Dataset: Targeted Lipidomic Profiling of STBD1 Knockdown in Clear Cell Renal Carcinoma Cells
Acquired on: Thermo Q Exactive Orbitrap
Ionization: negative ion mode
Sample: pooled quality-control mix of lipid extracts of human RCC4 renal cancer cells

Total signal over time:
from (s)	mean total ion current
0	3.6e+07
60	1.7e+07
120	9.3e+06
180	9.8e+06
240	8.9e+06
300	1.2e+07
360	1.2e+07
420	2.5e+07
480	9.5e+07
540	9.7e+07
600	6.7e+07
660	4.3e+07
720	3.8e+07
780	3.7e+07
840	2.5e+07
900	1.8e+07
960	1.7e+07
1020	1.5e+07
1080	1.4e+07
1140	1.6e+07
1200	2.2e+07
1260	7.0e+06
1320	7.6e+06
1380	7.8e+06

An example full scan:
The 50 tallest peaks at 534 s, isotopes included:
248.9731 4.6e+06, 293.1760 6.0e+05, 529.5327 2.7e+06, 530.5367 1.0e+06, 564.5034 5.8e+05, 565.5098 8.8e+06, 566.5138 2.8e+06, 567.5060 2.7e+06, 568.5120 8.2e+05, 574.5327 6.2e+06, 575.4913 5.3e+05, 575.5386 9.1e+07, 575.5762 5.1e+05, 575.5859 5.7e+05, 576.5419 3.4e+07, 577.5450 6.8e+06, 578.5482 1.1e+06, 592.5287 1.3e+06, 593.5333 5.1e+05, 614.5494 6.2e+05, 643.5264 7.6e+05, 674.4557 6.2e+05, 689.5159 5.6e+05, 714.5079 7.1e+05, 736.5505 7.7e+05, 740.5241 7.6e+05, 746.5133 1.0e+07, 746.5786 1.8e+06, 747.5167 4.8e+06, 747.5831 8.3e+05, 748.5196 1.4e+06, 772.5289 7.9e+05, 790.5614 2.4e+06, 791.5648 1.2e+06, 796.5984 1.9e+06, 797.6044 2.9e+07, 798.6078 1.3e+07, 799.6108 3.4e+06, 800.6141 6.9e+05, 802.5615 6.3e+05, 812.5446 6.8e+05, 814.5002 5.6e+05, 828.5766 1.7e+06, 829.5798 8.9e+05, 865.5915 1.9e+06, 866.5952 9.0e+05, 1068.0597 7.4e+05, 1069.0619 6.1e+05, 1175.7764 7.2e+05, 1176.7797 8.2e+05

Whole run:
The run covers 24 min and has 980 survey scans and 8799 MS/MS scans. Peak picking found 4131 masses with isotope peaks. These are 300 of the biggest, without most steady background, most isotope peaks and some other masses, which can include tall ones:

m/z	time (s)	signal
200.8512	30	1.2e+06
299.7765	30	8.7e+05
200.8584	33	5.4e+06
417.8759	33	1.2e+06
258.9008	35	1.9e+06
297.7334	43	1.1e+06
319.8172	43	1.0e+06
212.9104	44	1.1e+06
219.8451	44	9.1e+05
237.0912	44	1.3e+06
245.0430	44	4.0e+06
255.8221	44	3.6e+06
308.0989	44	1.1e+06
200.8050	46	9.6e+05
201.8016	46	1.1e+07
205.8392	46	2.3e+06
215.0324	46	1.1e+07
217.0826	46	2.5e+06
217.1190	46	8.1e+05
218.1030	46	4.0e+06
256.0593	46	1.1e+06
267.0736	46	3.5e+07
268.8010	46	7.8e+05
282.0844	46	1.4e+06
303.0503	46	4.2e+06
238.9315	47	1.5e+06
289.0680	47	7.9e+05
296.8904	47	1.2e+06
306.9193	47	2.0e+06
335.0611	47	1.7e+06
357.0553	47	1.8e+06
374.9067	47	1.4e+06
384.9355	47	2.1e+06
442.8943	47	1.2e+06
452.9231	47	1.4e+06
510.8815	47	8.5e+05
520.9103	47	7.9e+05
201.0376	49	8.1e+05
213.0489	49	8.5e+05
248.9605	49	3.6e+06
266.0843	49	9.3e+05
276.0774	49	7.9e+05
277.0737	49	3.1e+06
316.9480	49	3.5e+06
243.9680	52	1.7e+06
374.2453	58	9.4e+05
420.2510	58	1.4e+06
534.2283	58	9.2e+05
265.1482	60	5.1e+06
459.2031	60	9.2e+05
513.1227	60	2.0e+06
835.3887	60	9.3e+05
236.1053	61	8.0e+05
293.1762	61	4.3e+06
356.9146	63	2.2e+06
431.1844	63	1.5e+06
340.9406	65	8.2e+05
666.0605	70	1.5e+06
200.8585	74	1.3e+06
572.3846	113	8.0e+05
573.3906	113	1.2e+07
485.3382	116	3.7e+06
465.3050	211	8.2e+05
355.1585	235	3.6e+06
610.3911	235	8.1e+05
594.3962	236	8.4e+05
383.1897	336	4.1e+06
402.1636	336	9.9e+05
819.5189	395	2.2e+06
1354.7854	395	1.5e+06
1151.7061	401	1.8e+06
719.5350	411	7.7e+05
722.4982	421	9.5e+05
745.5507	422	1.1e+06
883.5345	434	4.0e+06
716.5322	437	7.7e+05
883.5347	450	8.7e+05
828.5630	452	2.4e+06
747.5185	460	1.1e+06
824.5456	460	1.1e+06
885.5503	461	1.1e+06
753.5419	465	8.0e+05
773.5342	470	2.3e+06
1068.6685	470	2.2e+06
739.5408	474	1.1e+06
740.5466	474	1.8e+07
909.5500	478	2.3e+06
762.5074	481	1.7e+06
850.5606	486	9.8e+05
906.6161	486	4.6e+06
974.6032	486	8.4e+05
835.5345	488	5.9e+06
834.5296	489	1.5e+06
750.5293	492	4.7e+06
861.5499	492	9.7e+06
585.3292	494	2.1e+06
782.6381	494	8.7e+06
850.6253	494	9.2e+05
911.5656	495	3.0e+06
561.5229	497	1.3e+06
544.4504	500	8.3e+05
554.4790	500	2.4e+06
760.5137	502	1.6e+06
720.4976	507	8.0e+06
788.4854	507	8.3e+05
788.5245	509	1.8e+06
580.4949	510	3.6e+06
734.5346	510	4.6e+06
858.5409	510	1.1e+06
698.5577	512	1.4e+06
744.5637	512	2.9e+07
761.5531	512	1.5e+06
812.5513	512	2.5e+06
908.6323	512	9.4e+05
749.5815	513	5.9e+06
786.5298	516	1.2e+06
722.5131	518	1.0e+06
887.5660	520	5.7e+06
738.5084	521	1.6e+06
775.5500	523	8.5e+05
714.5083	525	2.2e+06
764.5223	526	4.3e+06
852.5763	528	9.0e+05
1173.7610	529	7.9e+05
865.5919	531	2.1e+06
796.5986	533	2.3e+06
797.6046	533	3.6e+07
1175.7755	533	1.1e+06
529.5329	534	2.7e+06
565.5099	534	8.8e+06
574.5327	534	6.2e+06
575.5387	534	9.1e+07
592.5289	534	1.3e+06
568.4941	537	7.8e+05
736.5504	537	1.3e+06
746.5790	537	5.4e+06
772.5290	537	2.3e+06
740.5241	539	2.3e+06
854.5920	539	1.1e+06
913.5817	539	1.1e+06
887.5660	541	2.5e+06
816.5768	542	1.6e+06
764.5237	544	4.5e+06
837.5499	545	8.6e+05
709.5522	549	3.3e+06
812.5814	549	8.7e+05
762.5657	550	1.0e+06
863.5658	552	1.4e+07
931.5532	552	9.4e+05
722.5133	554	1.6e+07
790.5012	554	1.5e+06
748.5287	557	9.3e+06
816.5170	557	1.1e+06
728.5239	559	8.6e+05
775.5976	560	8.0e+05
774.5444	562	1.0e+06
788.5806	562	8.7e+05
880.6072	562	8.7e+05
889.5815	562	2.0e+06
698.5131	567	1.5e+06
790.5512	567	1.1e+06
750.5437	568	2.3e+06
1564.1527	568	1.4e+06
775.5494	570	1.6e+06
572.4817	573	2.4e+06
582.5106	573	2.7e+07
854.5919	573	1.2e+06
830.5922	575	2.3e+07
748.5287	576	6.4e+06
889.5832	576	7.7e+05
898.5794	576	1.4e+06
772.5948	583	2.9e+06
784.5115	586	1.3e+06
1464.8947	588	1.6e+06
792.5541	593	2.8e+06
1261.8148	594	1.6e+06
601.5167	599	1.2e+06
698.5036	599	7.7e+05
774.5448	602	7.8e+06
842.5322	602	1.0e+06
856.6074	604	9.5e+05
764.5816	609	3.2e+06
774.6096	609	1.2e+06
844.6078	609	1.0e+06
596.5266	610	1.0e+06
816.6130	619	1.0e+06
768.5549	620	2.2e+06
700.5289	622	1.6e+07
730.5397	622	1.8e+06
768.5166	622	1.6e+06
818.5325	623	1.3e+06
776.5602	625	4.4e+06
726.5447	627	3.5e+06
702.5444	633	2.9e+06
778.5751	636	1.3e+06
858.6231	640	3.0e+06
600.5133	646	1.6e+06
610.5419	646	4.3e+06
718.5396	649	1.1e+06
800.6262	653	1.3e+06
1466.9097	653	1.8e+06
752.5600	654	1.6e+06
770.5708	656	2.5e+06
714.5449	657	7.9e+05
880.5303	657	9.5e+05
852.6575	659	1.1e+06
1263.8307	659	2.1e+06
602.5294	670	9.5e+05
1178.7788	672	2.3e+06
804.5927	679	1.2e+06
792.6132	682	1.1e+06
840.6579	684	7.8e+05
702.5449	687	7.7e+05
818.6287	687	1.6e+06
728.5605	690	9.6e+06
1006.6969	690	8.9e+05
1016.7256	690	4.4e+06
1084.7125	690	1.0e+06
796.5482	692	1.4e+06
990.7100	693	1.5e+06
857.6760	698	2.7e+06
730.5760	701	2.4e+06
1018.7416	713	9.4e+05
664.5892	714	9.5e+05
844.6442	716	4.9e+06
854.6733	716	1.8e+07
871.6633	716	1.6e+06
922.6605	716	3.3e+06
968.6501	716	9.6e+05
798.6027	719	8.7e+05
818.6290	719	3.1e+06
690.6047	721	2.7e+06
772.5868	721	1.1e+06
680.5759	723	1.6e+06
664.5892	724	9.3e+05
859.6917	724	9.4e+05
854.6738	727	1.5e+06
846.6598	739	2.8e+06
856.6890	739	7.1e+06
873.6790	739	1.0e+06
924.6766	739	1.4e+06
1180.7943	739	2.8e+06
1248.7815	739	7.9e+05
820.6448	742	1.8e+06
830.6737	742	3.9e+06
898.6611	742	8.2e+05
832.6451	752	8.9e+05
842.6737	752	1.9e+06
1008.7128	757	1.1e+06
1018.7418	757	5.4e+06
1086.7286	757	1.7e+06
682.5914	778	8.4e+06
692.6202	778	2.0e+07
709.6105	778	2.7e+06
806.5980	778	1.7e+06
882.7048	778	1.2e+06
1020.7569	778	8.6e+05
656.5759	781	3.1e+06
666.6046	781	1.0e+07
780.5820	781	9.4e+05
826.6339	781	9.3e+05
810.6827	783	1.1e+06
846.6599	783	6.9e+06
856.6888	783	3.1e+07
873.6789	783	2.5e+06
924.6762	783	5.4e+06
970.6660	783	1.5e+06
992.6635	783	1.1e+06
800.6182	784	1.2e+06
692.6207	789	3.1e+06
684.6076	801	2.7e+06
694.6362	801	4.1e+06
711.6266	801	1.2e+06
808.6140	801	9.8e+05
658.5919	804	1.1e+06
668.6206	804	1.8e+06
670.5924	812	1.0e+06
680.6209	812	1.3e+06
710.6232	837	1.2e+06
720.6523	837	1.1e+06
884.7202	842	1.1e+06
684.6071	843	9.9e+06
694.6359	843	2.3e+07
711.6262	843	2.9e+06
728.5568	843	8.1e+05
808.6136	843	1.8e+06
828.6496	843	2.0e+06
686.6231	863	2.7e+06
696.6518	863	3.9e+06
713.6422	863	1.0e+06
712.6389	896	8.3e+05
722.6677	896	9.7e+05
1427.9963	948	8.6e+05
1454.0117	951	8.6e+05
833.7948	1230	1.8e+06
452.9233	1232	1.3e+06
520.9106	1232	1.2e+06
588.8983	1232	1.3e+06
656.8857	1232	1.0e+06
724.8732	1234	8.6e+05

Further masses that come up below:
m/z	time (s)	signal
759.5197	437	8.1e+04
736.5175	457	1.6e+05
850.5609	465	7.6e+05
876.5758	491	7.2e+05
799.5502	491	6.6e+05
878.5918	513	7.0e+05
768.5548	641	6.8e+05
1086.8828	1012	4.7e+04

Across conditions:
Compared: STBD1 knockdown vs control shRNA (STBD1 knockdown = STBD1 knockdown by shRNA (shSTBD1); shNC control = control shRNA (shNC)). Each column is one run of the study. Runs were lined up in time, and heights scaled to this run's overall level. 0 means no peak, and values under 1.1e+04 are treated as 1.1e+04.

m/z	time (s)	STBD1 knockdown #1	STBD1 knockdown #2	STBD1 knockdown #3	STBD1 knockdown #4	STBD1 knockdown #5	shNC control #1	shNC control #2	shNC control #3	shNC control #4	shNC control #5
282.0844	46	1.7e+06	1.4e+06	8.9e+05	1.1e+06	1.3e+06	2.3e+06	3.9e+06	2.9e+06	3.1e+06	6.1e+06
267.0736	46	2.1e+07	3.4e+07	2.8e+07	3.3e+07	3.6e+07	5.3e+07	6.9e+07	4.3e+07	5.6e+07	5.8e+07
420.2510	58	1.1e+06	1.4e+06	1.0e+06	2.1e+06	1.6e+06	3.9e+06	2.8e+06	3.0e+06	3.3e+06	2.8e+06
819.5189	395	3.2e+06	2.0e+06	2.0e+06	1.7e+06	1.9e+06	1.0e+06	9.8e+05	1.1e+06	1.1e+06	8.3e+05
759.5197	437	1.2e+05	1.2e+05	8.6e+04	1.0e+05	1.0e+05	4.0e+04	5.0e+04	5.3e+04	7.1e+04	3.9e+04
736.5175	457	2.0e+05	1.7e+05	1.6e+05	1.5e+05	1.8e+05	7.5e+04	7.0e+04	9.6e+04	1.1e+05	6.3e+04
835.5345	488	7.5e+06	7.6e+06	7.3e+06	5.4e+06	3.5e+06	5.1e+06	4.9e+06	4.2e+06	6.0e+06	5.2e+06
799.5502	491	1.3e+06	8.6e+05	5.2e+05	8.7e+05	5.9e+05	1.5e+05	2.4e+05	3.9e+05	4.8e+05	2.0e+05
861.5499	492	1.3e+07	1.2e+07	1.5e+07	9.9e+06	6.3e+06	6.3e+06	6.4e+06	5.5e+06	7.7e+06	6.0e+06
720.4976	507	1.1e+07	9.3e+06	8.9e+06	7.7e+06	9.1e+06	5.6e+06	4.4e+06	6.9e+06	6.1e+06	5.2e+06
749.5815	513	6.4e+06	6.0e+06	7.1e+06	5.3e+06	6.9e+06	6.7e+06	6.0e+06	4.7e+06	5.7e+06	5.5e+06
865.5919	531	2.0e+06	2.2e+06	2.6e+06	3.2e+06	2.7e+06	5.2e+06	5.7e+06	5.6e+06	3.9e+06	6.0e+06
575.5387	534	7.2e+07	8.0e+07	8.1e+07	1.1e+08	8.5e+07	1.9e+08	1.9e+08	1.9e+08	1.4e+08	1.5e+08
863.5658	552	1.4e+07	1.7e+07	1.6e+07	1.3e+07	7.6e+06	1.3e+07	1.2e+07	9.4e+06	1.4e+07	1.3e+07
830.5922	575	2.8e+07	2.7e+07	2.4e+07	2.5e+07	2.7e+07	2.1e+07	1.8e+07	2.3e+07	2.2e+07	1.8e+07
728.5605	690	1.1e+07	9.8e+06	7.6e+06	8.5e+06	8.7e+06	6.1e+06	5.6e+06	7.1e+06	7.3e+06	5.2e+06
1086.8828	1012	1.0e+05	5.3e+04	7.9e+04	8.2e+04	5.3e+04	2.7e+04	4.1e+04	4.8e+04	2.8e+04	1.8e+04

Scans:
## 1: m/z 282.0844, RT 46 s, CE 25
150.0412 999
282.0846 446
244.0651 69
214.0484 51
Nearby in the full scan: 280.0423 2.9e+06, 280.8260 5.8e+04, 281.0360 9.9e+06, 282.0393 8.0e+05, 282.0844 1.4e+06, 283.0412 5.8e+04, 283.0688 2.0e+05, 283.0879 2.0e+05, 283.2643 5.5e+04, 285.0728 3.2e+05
[M-H]- of C10H13N5O5; a weak lead is Guanosine, Nc1nc2c(ncn2C2OC(CO)C(O)C2O)c(=O)[nH]1 or something close to it. Confidence 0.64.
Structure candidates for C10H13N5O5 [M-H]-, most likely first:
Guanosine, Nc1nc2c(ncn2C2OC(CO)C(O)C2O)c(=O)[nH]1 (23%)
Crotonoside, Nc1nc(O)nc2c1ncn2C1OC(CO)C(O)C1O (11%)
Nc1nc2c(ncn2C2(O)COC(CO)C2O)c(=O)[nH]1 (4%)
other (62%)

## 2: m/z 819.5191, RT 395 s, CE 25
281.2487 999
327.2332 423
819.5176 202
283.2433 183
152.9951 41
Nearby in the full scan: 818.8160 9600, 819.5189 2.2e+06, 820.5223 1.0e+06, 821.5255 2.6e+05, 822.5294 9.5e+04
phosphatidylglycerol (or its isomer BMP); PG 18:1_22:6; C46H77O10P; [M-H]-.
Assigned peaks:
819.5176: precursor
327.2332: C22H31O2-
283.2433: C21H31-
281.2487: C18H33O2-
152.9951: C3H6O5P-

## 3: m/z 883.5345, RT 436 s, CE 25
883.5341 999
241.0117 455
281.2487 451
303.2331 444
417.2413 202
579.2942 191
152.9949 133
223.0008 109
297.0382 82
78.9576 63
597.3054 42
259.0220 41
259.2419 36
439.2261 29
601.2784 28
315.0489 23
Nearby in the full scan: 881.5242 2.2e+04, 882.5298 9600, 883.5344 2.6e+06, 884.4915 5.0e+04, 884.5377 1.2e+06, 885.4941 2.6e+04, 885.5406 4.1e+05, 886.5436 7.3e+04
The fragments point to phosphatidylinositol: PI 18:1_20:4, C47H81O13P, [M-H]-.
Assigned peaks:
883.5341: precursor
601.2784: C29H46O11P-
597.3054: C27H50O12P-
579.2942: C27H48O11P-
439.2261: C23H36O6P-
417.2413: C21H38O6P-
315.0489: C9H16O10P-
303.2331: C20H31O2-
297.0382: C9H14O9P-
281.2487: C18H33O2-
259.0220: C6H12O9P-
241.0117: C6H10O8P-
223.0008: C6H8O7P-
152.9949: C3H6O5P-

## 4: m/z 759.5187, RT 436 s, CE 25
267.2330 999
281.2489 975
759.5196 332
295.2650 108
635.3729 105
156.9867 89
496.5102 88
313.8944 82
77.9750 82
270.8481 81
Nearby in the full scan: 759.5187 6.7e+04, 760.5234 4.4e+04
Ion C41H76O10P-, likely [M-H]- of C41H77O10P; structure open. Confidence 0.94. Likely class: Glycerophospholipids.
Assigned peaks:
759.5196: precursor
295.2650: C19H35O2-
281.2489: C18H33O2-
267.2330: C17H31O2-

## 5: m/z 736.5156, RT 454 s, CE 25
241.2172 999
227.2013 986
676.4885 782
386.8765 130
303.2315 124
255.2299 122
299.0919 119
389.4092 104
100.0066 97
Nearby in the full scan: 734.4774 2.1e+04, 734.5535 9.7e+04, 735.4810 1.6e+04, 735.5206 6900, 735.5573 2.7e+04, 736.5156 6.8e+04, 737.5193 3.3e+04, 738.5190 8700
Lipid: PC 14:0_15:0 (C37H74NO8P, [M+HCOO]-).
Assigned peaks:
299.0919: C17H15O5-
241.2172: C15H29O2-
227.2013: C14H27O2-

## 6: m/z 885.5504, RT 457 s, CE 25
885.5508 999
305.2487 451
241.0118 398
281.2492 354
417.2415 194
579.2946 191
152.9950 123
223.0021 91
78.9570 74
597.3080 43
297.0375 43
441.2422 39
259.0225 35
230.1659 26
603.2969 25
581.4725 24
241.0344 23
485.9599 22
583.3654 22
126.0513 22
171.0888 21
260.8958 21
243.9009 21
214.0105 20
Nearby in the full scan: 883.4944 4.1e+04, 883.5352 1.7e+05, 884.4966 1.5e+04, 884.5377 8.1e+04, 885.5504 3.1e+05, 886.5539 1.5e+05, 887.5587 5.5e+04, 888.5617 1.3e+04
The fragments point to phosphatidylinositol: PI 18:1_20:3, C47H83O13P, [M-H]-.
Assigned peaks:
885.5508: precursor
579.2946: C27H48O11P-
417.2415: C21H38O6P-
305.2487: C20H33O2-
297.0375: C9H14O9P-
281.2492: C18H33O2-
259.0225: C6H12O9P-
241.0344: C10H9O7-
241.0118: C6H10O8P-
223.0021: C6H8O7P-
152.9950: C3H6O5P-

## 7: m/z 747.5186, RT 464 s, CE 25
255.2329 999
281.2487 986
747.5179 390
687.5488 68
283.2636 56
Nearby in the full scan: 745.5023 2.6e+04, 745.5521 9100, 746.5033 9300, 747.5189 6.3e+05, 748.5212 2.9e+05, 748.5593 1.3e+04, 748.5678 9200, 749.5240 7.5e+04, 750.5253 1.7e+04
[M-H]- of PG 16:0_18:1, C40H77O10P (rule-based lipid annotation).
Assigned peaks:
747.5179: precursor
283.2636: C18H35O2-
281.2487: C18H33O2-
255.2329: C16H31O2-

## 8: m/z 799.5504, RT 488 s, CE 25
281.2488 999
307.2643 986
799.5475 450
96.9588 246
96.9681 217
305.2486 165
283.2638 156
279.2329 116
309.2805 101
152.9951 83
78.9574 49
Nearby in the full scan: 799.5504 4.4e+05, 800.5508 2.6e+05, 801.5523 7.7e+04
Fragments are those of a phosphatidylglycerol (or its isomer BMP). Mass fits PG 18:1_20:2, C44H81O10P, as [M-H]-.
Assigned peaks:
799.5475: precursor
309.2805: C20H37O2-
307.2643: C20H35O2-
305.2486: C20H33O2-
283.2638: C18H35O2-
281.2488: C18H33O2-
279.2329: C18H31O2-
152.9951: C3H6O5P-

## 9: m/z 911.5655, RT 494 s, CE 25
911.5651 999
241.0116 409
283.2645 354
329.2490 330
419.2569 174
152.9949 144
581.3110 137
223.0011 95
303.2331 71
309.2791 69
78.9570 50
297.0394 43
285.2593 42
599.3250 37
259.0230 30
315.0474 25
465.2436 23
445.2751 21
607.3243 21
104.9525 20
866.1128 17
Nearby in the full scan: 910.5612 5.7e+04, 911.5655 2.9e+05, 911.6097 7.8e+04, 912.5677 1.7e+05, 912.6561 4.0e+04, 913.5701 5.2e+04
Fragments are those of a phosphatidylinositol. Mass fits PI 18:0_22:5, C49H85O13P, as [M-H]-. Chain lengths come from the fragments; sn-positions and double-bond positions are open.
Assigned peaks:
911.5651: precursor
607.3243: C29H52O11P-
581.3110: C27H50O11P-
465.2436: C32H33O3-
445.2751: C30H37O3-
419.2569: C21H40O6P-
329.2490: C22H33O2-
309.2791: C20H37O2-
303.2331: C20H31O2-
297.0394: C16H9O6-
285.2593: C21H33-
283.2645: C18H35O2-
259.0230: C6H12O9P-
241.0116: C6H10O8P-
223.0011: C6H8O7P-
152.9949: C3H6O5P-

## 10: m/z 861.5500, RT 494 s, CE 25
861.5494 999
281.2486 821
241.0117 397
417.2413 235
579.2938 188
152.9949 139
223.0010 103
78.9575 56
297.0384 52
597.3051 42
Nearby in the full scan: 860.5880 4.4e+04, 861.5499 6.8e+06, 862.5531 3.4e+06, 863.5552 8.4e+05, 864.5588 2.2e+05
[M-H]- of PI 18:1_18:1, C45H83O13P (rule-based lipid annotation).
Assigned peaks:
861.5494: precursor
597.3051: C27H50O12P-
579.2938: C27H48O11P-
417.2413: C21H38O6P-
297.0384: C9H14O9P-
281.2486: C18H33O2-
241.0117: C6H10O8P-
223.0010: C6H8O7P-
152.9949: C3H6O5P-

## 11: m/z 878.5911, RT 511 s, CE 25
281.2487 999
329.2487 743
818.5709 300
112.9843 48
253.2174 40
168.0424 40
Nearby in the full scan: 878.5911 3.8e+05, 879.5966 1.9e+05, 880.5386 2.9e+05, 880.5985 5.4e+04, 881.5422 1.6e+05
phosphatidylcholine; PC 18:1_22:5; C48H84NO8P; [M+HCOO]-.
Assigned peaks:
818.5709: C47H81NO8P- loss of C2H4O2
329.2487: C22H33O2-
281.2487: C18H33O2-
253.2174: C16H29O2-
168.0424: C4H11NO4P-

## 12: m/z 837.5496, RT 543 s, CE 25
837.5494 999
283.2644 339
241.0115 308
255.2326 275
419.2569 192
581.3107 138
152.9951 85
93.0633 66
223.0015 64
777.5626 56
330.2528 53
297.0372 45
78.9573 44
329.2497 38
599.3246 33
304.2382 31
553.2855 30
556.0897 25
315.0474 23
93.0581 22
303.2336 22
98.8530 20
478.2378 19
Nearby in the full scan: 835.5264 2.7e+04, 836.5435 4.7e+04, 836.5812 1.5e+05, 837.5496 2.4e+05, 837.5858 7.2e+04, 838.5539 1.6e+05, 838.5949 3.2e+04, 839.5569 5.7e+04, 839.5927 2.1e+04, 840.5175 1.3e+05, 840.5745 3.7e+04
The fragments point to phosphatidylinositol: PI 16:0_18:0, C43H83O13P, [M-H]-.
Assigned peaks:
837.5494: precursor
581.3107: C27H50O11P-
419.2569: C21H40O6P-
303.2336: C20H31O2-
297.0372: C9H14O9P-
283.2644: C18H35O2-
255.2326: C16H31O2-
241.0115: C6H10O8P-
223.0015: C6H8O7P-
152.9951: C3H6O5P-

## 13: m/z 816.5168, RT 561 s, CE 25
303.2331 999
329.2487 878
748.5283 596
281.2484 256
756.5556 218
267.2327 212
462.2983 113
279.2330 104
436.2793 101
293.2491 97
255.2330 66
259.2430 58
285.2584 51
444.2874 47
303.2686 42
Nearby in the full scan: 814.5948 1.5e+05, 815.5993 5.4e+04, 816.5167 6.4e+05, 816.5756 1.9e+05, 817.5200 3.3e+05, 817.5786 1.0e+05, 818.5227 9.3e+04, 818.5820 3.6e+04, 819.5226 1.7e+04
Probably PE O-38:6, C43H76NO7P, as [M-H+HCOONa]-. Another ion of the same compound would help confirm this. Confidence 0.85.
Assigned peaks:
748.5283: C43H75NO7P- loss of CHNaO2
329.2487: C22H33O2-
303.2686: C21H35O-
303.2331: C20H31O2-
293.2491: C19H33O2-
285.2584: C21H33-
281.2484: C18H33O2-
279.2330: C18H31O2-
267.2327: C17H31O2-
259.2430: C19H31-
255.2330: C16H31O2-

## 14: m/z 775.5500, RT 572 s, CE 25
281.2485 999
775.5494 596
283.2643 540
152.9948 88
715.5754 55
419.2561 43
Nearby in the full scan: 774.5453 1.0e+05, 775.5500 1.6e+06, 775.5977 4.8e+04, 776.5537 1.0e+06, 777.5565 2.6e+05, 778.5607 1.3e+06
PG 18:0_18:1, C42H81O10P, [M-H]-; phosphatidylglycerol (or its isomer BMP) by its class-specific fragments. Double-bond positions are not determined.
Assigned peaks:
775.5494: precursor
419.2561: C21H40O6P-
283.2643: C18H35O2-
281.2485: C18H33O2-
152.9948: C3H6O5P-

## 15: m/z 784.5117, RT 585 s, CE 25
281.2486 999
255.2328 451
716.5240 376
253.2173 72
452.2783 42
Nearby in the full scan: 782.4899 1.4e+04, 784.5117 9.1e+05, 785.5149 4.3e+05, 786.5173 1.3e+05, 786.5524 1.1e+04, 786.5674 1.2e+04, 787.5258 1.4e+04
Probably PE 34:1, C39H76NO8P, as [M-H+HCOONa]-. Another ion of the same compound would help confirm this. Confidence 0.89.
Assigned peaks:
716.5240: C39H75NO8P- loss of CHNaO2
452.2783: C21H43NO7P-
281.2486: C18H33O2-
255.2328: C16H31O2-
253.2173: C16H29O2-

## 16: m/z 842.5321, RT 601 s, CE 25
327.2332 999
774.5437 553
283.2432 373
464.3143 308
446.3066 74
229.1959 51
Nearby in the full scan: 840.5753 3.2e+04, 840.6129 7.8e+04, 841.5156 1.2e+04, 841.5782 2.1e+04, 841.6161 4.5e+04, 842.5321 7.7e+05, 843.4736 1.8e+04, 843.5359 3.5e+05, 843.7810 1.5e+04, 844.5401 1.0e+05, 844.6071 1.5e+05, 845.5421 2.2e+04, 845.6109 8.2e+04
Probably PE O-40:7, C45H78NO7P, as [M-H+HCOONa]-. Another ion of the same compound would help confirm this. Confidence 0.85.
Assigned peaks:
446.3066: C30H40NO2-
327.2332: C22H31O2-
283.2432: C21H31-
229.1959: C17H25-

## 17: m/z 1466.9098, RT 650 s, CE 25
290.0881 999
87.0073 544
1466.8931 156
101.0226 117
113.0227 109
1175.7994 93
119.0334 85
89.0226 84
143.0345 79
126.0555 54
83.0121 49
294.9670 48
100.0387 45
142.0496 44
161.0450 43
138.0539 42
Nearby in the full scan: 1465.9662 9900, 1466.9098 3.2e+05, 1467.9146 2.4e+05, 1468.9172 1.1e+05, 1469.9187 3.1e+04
[M-H]- of C73H133N3O26; a weak lead is GM2 d20:1/22:0, CCCCCCCCCCCCCCCC=CC(O)C(COC1OC(CO)C(OC2OC(CO)C(OC3OC(CO)C(O)C(O)C3NC(C)=O)C(OC3(C(=O)O)CC(O)C(NC(C)=O)C(C(O)C(O)CO)O3)C2O)C(O)C1O)NC(=O)CCCCCCCCCCCCCCCCCCCCC or something close to it. Confidence 0.52. Likely class: Sphingolipids.
Assigned peaks:
1466.8931: precursor
1175.7994: C58H115N2O21-
290.0881: C11H16NO8-
161.0450: C6H9O5-
143.0345: C6H7O4-
126.0555: C6H8NO2-
113.0227: C3H3N3O2-•

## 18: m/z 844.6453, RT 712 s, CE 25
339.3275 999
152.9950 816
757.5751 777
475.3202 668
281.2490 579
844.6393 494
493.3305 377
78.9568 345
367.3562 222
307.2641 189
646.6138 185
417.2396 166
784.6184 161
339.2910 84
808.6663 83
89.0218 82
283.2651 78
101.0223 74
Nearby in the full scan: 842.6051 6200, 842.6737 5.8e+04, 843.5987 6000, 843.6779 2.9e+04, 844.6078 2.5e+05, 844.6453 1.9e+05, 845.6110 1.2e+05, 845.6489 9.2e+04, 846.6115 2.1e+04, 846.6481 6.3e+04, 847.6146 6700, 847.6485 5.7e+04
Probably HexCer 42:2;O2, C48H91NO8, as [M+Cl]-. Another ion of the same compound would help confirm this. Confidence 0.78. The spectrum may be mixed.
Assigned peaks:
844.6393: precursor
808.6663: C48H90NO8- loss of HCl
757.5751: C44H82ClO7- loss of C4H9NO
646.6138: C42H80NO3-
493.3305: C26H50ClO6-
475.3202: C26H48ClO5-
339.3275: C22H43O2-
339.2910: C21H39O3-
307.2641: C20H35O2-
283.2651: C18H35O2-
281.2490: C18H33O2-
152.9950: C4H6ClO4-

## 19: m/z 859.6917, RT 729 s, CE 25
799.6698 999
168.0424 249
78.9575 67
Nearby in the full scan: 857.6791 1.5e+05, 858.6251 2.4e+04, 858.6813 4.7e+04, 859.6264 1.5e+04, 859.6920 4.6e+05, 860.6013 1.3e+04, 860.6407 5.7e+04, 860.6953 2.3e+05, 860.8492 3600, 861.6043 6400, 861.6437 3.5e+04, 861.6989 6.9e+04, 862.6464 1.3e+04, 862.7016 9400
Level 3: SM 42:1;O2 | C47H95N2O6P | [M+HCOO]-. Only the total of carbons and double bonds is known.
Assigned peaks:
799.6698: C46H92N2O6P- loss of C2H4O2
168.0424: C4H11NO4P-

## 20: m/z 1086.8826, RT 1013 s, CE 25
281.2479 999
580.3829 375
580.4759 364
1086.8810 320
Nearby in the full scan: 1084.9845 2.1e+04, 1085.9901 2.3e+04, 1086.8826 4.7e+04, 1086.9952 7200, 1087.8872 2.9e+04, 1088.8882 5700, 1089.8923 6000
Probably PC 58:5, C66H122NO8P, as [M-H]-. This scan alone may not settle the call. Confidence 0.77.
Assigned peaks:
1086.8810: precursor
281.2479: C18H33O2-

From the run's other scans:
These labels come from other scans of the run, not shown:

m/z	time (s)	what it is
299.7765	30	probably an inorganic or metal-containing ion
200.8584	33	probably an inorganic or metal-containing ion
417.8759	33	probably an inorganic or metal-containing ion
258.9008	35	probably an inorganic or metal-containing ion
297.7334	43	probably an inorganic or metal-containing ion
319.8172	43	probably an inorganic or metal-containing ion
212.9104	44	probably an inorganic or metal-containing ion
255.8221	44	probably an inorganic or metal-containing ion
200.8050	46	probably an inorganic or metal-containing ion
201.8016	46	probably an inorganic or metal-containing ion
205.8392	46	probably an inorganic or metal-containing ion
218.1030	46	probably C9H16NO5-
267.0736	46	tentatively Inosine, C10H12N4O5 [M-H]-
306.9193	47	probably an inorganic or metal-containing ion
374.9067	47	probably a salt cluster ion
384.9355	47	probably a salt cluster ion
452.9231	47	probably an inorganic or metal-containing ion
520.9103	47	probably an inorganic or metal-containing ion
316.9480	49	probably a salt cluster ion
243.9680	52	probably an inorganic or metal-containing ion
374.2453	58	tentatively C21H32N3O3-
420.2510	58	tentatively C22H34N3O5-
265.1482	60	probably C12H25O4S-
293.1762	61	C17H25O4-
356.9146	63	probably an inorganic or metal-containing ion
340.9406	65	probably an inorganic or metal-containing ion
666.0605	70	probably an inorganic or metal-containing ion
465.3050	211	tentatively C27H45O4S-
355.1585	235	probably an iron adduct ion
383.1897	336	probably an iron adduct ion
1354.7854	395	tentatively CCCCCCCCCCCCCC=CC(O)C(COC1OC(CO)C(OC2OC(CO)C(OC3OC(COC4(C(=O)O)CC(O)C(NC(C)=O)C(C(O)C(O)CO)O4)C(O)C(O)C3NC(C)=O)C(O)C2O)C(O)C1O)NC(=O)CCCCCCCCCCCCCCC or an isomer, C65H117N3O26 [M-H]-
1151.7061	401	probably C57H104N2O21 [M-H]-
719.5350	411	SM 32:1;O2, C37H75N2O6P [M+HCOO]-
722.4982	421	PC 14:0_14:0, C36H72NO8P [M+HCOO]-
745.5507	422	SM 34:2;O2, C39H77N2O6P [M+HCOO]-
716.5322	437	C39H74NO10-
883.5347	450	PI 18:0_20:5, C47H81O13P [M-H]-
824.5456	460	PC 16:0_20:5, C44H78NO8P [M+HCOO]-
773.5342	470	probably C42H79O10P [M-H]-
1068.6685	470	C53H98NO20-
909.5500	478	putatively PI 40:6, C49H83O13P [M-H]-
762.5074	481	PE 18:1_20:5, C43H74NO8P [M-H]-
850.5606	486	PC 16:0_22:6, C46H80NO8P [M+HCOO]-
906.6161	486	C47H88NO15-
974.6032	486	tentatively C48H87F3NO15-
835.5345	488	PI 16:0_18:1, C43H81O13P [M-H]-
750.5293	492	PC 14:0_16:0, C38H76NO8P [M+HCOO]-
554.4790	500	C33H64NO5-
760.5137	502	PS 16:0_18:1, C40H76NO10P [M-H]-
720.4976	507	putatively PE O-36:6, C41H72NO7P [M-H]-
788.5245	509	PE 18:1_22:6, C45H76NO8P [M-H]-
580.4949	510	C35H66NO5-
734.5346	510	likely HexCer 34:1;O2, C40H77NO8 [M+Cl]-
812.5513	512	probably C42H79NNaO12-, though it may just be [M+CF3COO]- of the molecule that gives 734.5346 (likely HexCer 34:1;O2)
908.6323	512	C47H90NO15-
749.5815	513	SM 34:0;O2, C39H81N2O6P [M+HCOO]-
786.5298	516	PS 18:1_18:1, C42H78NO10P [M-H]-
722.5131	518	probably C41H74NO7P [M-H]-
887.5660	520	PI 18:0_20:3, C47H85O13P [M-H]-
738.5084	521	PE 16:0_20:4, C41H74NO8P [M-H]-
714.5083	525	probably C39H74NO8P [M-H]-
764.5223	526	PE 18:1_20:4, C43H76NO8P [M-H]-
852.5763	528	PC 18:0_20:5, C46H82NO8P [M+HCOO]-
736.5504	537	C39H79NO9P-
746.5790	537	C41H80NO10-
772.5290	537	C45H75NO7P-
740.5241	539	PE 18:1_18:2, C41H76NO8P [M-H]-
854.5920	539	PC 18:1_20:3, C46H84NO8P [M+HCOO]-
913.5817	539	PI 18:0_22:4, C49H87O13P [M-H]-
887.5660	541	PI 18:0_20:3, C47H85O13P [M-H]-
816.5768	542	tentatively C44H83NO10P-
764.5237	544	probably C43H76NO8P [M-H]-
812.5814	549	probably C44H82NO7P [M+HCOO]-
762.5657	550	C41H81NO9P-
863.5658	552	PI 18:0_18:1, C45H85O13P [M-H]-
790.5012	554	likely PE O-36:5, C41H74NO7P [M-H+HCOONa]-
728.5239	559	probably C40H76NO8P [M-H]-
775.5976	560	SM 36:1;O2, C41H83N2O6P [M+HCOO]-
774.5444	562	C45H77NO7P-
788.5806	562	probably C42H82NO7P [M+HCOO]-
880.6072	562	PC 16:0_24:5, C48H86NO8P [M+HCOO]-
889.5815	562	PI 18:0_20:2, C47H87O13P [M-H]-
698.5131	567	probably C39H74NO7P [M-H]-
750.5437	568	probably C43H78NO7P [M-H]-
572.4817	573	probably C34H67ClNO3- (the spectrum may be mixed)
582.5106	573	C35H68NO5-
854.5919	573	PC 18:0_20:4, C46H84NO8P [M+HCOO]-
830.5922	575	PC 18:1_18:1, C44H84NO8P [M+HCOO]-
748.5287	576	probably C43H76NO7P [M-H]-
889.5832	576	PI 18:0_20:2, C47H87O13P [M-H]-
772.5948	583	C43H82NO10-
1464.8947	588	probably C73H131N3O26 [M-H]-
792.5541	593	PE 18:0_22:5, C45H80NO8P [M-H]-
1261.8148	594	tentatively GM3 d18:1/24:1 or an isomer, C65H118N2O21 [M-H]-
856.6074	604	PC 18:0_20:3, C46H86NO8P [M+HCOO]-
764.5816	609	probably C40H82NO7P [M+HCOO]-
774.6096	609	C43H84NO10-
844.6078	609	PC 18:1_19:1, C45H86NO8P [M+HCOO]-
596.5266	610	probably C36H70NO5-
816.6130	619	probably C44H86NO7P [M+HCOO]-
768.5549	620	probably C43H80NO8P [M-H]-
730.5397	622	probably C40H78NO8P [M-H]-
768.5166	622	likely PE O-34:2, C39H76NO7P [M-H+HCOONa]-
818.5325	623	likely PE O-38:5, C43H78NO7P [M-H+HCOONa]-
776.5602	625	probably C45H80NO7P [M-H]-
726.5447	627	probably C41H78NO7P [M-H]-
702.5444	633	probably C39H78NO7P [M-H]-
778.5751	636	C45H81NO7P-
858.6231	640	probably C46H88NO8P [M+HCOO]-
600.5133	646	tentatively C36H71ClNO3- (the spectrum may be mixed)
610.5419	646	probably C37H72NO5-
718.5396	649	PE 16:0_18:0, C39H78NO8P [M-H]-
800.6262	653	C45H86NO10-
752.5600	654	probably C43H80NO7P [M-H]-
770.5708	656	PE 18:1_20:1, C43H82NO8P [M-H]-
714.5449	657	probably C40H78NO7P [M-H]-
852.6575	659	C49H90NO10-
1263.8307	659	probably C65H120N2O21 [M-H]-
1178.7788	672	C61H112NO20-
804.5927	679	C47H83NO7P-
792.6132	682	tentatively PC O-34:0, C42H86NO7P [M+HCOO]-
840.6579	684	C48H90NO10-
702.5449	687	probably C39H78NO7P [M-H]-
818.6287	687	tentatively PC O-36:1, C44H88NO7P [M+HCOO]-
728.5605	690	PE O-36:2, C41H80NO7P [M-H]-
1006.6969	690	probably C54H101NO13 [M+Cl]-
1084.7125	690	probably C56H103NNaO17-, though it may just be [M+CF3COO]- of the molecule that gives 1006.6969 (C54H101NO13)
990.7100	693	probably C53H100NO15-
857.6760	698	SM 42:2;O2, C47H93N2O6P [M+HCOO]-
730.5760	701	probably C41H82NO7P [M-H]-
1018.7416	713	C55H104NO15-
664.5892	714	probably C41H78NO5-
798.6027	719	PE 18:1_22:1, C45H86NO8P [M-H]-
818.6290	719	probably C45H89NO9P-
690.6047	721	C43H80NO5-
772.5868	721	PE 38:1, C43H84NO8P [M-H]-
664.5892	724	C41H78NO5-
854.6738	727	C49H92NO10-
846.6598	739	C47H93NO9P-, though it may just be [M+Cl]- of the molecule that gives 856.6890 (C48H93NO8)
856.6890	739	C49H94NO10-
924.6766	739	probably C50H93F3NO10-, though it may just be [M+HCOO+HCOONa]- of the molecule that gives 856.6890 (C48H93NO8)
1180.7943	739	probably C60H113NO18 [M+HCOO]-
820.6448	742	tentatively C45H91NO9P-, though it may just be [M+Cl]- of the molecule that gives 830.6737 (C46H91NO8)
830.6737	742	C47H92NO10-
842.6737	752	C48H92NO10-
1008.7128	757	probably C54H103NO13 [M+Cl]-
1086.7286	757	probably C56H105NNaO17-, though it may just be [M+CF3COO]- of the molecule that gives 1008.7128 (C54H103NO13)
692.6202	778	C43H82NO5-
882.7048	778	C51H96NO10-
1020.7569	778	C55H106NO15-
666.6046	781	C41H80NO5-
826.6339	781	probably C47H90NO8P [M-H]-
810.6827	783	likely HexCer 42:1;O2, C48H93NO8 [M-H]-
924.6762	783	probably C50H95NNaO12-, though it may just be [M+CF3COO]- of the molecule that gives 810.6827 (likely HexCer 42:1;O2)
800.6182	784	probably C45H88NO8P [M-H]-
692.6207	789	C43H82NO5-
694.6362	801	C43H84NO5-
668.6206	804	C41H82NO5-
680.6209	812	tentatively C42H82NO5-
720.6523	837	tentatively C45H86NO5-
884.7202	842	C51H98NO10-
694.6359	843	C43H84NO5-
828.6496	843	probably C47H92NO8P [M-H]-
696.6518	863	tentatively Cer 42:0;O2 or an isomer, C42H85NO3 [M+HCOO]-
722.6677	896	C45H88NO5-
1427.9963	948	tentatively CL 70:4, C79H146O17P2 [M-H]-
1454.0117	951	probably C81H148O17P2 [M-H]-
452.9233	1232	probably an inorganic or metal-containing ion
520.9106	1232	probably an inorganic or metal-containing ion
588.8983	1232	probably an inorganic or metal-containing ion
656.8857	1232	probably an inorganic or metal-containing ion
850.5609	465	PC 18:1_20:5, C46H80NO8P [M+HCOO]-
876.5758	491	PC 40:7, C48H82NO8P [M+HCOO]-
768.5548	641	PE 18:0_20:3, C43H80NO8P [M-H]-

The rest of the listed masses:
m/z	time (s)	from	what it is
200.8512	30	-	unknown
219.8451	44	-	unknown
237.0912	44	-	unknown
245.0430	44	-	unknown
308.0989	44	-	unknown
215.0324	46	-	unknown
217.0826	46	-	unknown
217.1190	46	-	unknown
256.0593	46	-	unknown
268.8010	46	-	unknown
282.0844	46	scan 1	tentatively Guanosine or an isomer, C10H13N5O5 [M-H]-
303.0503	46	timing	probably [M+Cl]- of the molecule that gives 267.0736 (tentatively Inosine)
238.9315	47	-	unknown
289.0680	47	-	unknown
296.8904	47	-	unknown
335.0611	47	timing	probably [M-H+HCOONa]- of the molecule that gives 267.0736 (tentatively Inosine)
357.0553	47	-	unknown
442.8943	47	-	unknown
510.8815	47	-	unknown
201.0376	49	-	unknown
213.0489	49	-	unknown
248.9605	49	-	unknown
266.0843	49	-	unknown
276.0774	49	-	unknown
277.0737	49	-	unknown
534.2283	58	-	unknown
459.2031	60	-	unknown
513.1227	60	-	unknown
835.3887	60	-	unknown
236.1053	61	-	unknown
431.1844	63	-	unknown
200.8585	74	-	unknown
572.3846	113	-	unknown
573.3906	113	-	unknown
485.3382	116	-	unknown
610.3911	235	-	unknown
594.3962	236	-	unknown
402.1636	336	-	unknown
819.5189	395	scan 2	PG 18:1_22:6 or its isomer BMP, C46H77O10P [M-H]-
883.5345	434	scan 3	PI 18:1_20:4, C47H81O13P [M-H]-
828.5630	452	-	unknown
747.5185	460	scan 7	PG 16:0_18:1 or its isomer BMP, C40H77O10P [M-H]-
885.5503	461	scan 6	PI 18:1_20:3, C47H83O13P [M-H]-
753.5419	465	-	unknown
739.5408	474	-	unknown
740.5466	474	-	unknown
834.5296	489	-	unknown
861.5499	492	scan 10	PI 18:1_18:1, C45H83O13P [M-H]-
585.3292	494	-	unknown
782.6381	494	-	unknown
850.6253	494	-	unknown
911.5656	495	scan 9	PI 18:0_22:5, C49H85O13P [M-H]-
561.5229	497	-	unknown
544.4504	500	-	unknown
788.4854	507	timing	probably [M-H+HCOONa]- of the molecule that gives 720.4976 (putatively PE O-36:6)
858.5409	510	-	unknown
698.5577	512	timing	probably [M-H]- of the molecule that gives 734.5346 (likely HexCer 34:1;O2)
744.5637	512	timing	probably [M+HCOO]- of the molecule that gives 734.5346 (likely HexCer 34:1;O2)
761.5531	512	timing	probably [M+NO3]- of the molecule that gives 734.5346 (likely HexCer 34:1;O2)
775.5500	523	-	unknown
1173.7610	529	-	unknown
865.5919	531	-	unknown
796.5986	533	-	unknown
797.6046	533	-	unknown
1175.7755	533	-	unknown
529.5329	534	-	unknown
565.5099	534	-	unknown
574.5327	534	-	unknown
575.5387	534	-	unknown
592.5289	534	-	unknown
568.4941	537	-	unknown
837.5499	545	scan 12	PI 16:0_18:0, C43H83O13P [M-H]-
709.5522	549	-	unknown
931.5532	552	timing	probably [M-H+HCOONa]- of the molecule that gives 863.5658 (PI 18:0_18:1)
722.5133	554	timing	probably [M-H]- of the molecule that gives 790.5012 (likely PE O-36:5)
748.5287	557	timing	probably [M-H]- of the molecule that gives 816.5170 (likely PE O-38:6)
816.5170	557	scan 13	likely PE O-38:6, C43H76NO7P [M-H+HCOONa]-
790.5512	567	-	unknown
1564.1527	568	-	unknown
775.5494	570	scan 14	PG 18:0_18:1 or its isomer BMP, C42H81O10P [M-H]-
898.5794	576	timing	probably [M+HCOO+HCOONa]- of the molecule that gives 830.5922 (PC 18:1_18:1)
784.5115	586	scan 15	likely PE 34:1, C39H76NO8P [M-H+HCOONa]-
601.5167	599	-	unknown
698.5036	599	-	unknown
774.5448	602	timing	probably [M-H]- of the molecule that gives 842.5322 (likely PE O-40:7)
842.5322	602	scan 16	likely PE O-40:7, C45H78NO7P [M-H+HCOONa]-
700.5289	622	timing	probably [M-H]- of the molecule that gives 768.5166 (likely PE O-34:2)
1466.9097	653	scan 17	tentatively GM2 d20:1/22:0 or an isomer, C73H133N3O26 [M-H]-
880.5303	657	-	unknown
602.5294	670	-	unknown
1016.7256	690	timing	probably [M+HCOO]- of the molecule that gives 1006.6969 (C54H101NO13)
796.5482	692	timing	probably [M-H+HCOONa]- of the molecule that gives 728.5605 (PE O-36:2)
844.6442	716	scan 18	likely HexCer 42:2;O2, C48H91NO8 [M+Cl]- (the spectrum may be mixed)
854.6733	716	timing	probably [M+HCOO]- of the molecule that gives 844.6442 (likely HexCer 42:2;O2)
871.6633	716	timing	probably [M+NO3]- of the molecule that gives 844.6442 (likely HexCer 42:2;O2)
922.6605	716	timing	probably [M+CF3COO]- of the molecule that gives 844.6442 (likely HexCer 42:2;O2)
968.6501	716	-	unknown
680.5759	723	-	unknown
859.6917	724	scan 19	SM 42:1;O2, C47H95N2O6P [M+HCOO]-
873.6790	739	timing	probably [M+NO3]- of the molecule that gives 856.6890 (C48H93NO8)
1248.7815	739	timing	probably [M+HCOO+HCOONa]- of the molecule that gives 1180.7943 (C60H113NO18)
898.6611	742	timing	probably [M+HCOO+HCOONa]- of the molecule that gives 830.6737 (C46H91NO8)
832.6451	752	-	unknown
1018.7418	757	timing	probably [M+HCOO]- of the molecule that gives 1008.7128 (C54H103NO13)
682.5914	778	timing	probably [M+Cl]- of the molecule that gives 692.6202 (C42H81NO3)
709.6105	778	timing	probably [M+NO3]- of the molecule that gives 692.6202 (C42H81NO3)
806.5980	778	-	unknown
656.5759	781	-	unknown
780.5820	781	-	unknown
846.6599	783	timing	probably [M+Cl]- of the molecule that gives 810.6827 (likely HexCer 42:1;O2)
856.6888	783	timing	probably [M+HCOO]- of the molecule that gives 810.6827 (likely HexCer 42:1;O2)
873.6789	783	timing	probably [M+NO3]- of the molecule that gives 810.6827 (likely HexCer 42:1;O2)
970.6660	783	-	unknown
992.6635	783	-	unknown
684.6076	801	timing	probably [M+Cl]- of the molecule that gives 694.6362 (C42H83NO3)
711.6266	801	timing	probably [M+NO3]- of the molecule that gives 694.6362 (C42H83NO3)
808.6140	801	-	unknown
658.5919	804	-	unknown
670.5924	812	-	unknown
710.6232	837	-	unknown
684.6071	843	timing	probably [M+Cl]- of the molecule that gives 694.6359 (C42H83NO3)
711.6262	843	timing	probably [M+NO3]- of the molecule that gives 694.6359 (C42H83NO3)
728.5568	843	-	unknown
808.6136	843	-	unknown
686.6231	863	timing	probably [M+Cl]- of the molecule that gives 696.6518 (tentatively Cer 42:0;O2 or an isomer)
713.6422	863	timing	probably [M+NO3]- of the molecule that gives 696.6518 (tentatively Cer 42:0;O2 or an isomer)
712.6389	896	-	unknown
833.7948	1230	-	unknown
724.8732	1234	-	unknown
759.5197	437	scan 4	probably C41H77O10P [M-H]-
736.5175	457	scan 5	PC 14:0_15:0, C37H74NO8P [M+HCOO]-
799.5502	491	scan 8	PG 18:1_20:2 or its isomer BMP, C44H81O10P [M-H]-
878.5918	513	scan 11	PC 18:1_22:5, C48H84NO8P [M+HCOO]-
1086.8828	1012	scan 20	likely PC 58:5, C66H122NO8P [M-H]-

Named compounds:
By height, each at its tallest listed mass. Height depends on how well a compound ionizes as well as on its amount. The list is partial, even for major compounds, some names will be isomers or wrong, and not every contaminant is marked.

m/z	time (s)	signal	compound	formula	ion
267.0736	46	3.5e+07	tentatively Inosine	C10H12N4O5	[M-H]-
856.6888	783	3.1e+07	likely HexCer 42:1;O2	C48H93NO8	probably [M+HCOO]-
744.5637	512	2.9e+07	likely HexCer 34:1;O2	C40H77NO8	probably [M+HCOO]-
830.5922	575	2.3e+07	PC 18:1_18:1	C44H84NO8P	[M+HCOO]-
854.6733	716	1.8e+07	likely HexCer 42:2;O2 (the spectrum may be mixed)	C48H91NO8	probably [M+HCOO]-
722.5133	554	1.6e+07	likely PE O-36:5	C41H74NO7P	probably [M-H]-
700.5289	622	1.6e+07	likely PE O-34:2	C39H76NO7P	probably [M-H]-
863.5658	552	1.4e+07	PI 18:0_18:1	C45H85O13P	[M-H]-
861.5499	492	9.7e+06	PI 18:1_18:1	C45H83O13P	[M-H]-
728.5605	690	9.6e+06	PE O-36:2	C41H80NO7P	[M-H]-
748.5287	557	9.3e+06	likely PE O-38:6	C43H76NO7P	probably [M-H]-
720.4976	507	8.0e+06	putatively PE O-36:6	C41H72NO7P	[M-H]-
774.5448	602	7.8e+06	likely PE O-40:7	C45H78NO7P	probably [M-H]-
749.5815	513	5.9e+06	SM 34:0;O2	C39H81N2O6P	[M+HCOO]-
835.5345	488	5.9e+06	PI 16:0_18:1	C43H81O13P	[M-H]-
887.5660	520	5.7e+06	PI 18:0_20:3	C47H85O13P	[M-H]-
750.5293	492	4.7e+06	PC 14:0_16:0	C38H76NO8P	[M+HCOO]-
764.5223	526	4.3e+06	PE 18:1_20:4	C43H76NO8P	[M-H]-
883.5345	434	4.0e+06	PI 18:1_20:4	C47H81O13P	[M-H]-
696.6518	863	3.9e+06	tentatively Cer 42:0;O2 or an isomer	C42H85NO3	[M+HCOO]-
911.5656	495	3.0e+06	PI 18:0_22:5	C49H85O13P	[M-H]-
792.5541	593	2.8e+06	PE 18:0_22:5	C45H80NO8P	[M-H]-
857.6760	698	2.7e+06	SM 42:2;O2	C47H93N2O6P	[M+HCOO]-
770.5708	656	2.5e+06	PE 18:1_20:1	C43H82NO8P	[M-H]-
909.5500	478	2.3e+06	putatively PI 40:6	C49H83O13P	[M-H]-
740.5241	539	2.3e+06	PE 18:1_18:2	C41H76NO8P	[M-H]-
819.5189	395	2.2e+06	PG 18:1_22:6 or its isomer BMP	C46H77O10P	[M-H]-
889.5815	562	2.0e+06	PI 18:0_20:2	C47H87O13P	[M-H]-
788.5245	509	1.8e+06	PE 18:1_22:6	C45H76NO8P	[M-H]-
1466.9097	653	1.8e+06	tentatively GM2 d20:1/22:0 or an isomer	C73H133N3O26	[M-H]-
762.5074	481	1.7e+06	PE 18:1_20:5	C43H74NO8P	[M-H]-
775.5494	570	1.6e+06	PG 18:0_18:1 or its isomer BMP	C42H81O10P	[M-H]-
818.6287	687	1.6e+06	tentatively PC O-36:1	C44H88NO7P	[M+HCOO]-
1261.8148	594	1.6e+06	tentatively GM3 d18:1/24:1 or an isomer	C65H118N2O21	[M-H]-
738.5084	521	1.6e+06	PE 16:0_20:4	C41H74NO8P	[M-H]-
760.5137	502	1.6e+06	PS 16:0_18:1	C40H76NO10P	[M-H]-
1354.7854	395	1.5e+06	tentatively CCCCCCCCCCCCCC=CC(O)C(COC1OC(CO)C(OC2OC(CO)C(OC3OC(COC4(C(=O)O)CC(O)C(NC(C)=O)C(C(O)C(O)CO)O4)C(O)C(O)C3NC(C)=O)C(O)C2O)C(O)C1O)NC(=O)CCCCCCCCCCCCCCC or an isomer	C65H117N3O26	[M-H]-
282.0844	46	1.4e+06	tentatively Guanosine or an isomer	C10H13N5O5	[M-H]-
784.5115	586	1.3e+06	likely PE 34:1	C39H76NO8P	[M-H+HCOONa]-
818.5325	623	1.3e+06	likely PE O-38:5	C43H78NO7P	[M-H+HCOONa]-
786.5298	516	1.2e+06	PS 18:1_18:1	C42H78NO10P	[M-H]-
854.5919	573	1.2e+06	PC 18:0_20:4	C46H84NO8P	[M+HCOO]-
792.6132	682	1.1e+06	tentatively PC O-34:0	C42H86NO7P	[M+HCOO]-
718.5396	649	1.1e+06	PE 16:0_18:0	C39H78NO8P	[M-H]-
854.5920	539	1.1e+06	PC 18:1_20:3	C46H84NO8P	[M+HCOO]-
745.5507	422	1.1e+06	SM 34:2;O2	C39H77N2O6P	[M+HCOO]-
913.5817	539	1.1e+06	PI 18:0_22:4	C49H87O13P	[M-H]-
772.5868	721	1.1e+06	PE 38:1	C43H84NO8P	[M-H]-
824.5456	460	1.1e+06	PC 16:0_20:5	C44H78NO8P	[M+HCOO]-
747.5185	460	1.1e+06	PG 16:0_18:1 or its isomer BMP	C40H77O10P	[M-H]-
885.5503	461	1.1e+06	PI 18:1_20:3	C47H83O13P	[M-H]-
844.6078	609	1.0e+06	PC 18:1_19:1	C45H86NO8P	[M+HCOO]-
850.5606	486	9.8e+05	PC 16:0_22:6	C46H80NO8P	[M+HCOO]-
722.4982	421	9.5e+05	PC 14:0_14:0	C36H72NO8P	[M+HCOO]-
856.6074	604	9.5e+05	PC 18:0_20:3	C46H86NO8P	[M+HCOO]-
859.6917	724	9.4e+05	SM 42:1;O2	C47H95N2O6P	[M+HCOO]-
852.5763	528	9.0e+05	PC 18:0_20:5	C46H82NO8P	[M+HCOO]-
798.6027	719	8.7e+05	PE 18:1_22:1	C45H86NO8P	[M-H]-
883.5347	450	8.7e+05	PI 18:0_20:5	C47H81O13P	[M-H]-
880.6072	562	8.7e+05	PC 16:0_24:5	C48H86NO8P	[M+HCOO]-
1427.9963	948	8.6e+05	tentatively CL 70:4	C79H146O17P2	[M-H]-
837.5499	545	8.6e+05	PI 16:0_18:0	C43H83O13P	[M-H]-
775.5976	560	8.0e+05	SM 36:1;O2	C41H83N2O6P	[M+HCOO]-
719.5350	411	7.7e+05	SM 32:1;O2	C37H75N2O6P	[M+HCOO]-
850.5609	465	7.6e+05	PC 18:1_20:5	C46H80NO8P	[M+HCOO]-
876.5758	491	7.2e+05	PC 40:7	C48H82NO8P	[M+HCOO]-
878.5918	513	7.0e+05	PC 18:1_22:5	C48H84NO8P	[M+HCOO]-
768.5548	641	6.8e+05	PE 18:0_20:3	C43H80NO8P	[M-H]-
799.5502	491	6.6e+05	PG 18:1_20:2 or its isomer BMP	C44H81O10P	[M-H]-

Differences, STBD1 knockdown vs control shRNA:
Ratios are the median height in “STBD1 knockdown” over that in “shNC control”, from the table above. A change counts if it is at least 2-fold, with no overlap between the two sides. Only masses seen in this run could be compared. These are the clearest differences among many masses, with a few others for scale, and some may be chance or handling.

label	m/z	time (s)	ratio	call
PG 18:1_20:2 or its isomer BMP, C44H81O10P [M-H]-	799.5502	491	3.6	higher in STBD1 knockdown
likely PC 58:5, C66H122NO8P [M-H]-	1086.8828	1012	2.8	higher in STBD1 knockdown
PC 14:0_15:0, C37H74NO8P [M+HCOO]-	736.5175	457	2.3	higher in STBD1 knockdown
PG 18:1_22:6 or its isomer BMP, C46H77O10P [M-H]-	819.5189	395	2	higher in STBD1 knockdown
probably C41H77O10P [M-H]-	759.5197	437	2	higher in STBD1 knockdown
PI 18:1_18:1, C45H83O13P [M-H]-	861.5499	492	1.9	no clear change
putatively PE O-36:6, C41H72NO7P [M-H]-	720.4976	507	1.6	no clear change
PI 16:0_18:1, C43H81O13P [M-H]-	835.5345	488	1.4	no clear change
PE O-36:2, C41H80NO7P [M-H]-	728.5605	690	1.4	no clear change
PC 18:1_18:1, C44H84NO8P [M+HCOO]-	830.5922	575	1.3	no clear change
SM 34:0;O2, C39H81N2O6P [M+HCOO]-	749.5815	513	1.1	no clear change
PI 18:0_18:1, C45H85O13P [M-H]-	863.5658	552	1.1	no clear change
tentatively Inosine, C10H12N4O5 [M-H]-	267.0736	46	0.59	no clear change
tentatively C22H34N3O5-	420.2510	58	0.47	lower in STBD1 knockdown
unknown	865.5919	531	0.46	lower in STBD1 knockdown
unknown	575.5387	534	0.43	lower in STBD1 knockdown
tentatively Guanosine or an isomer, C10H13N5O5 [M-H]-	282.0844	46	0.42	lower in STBD1 knockdown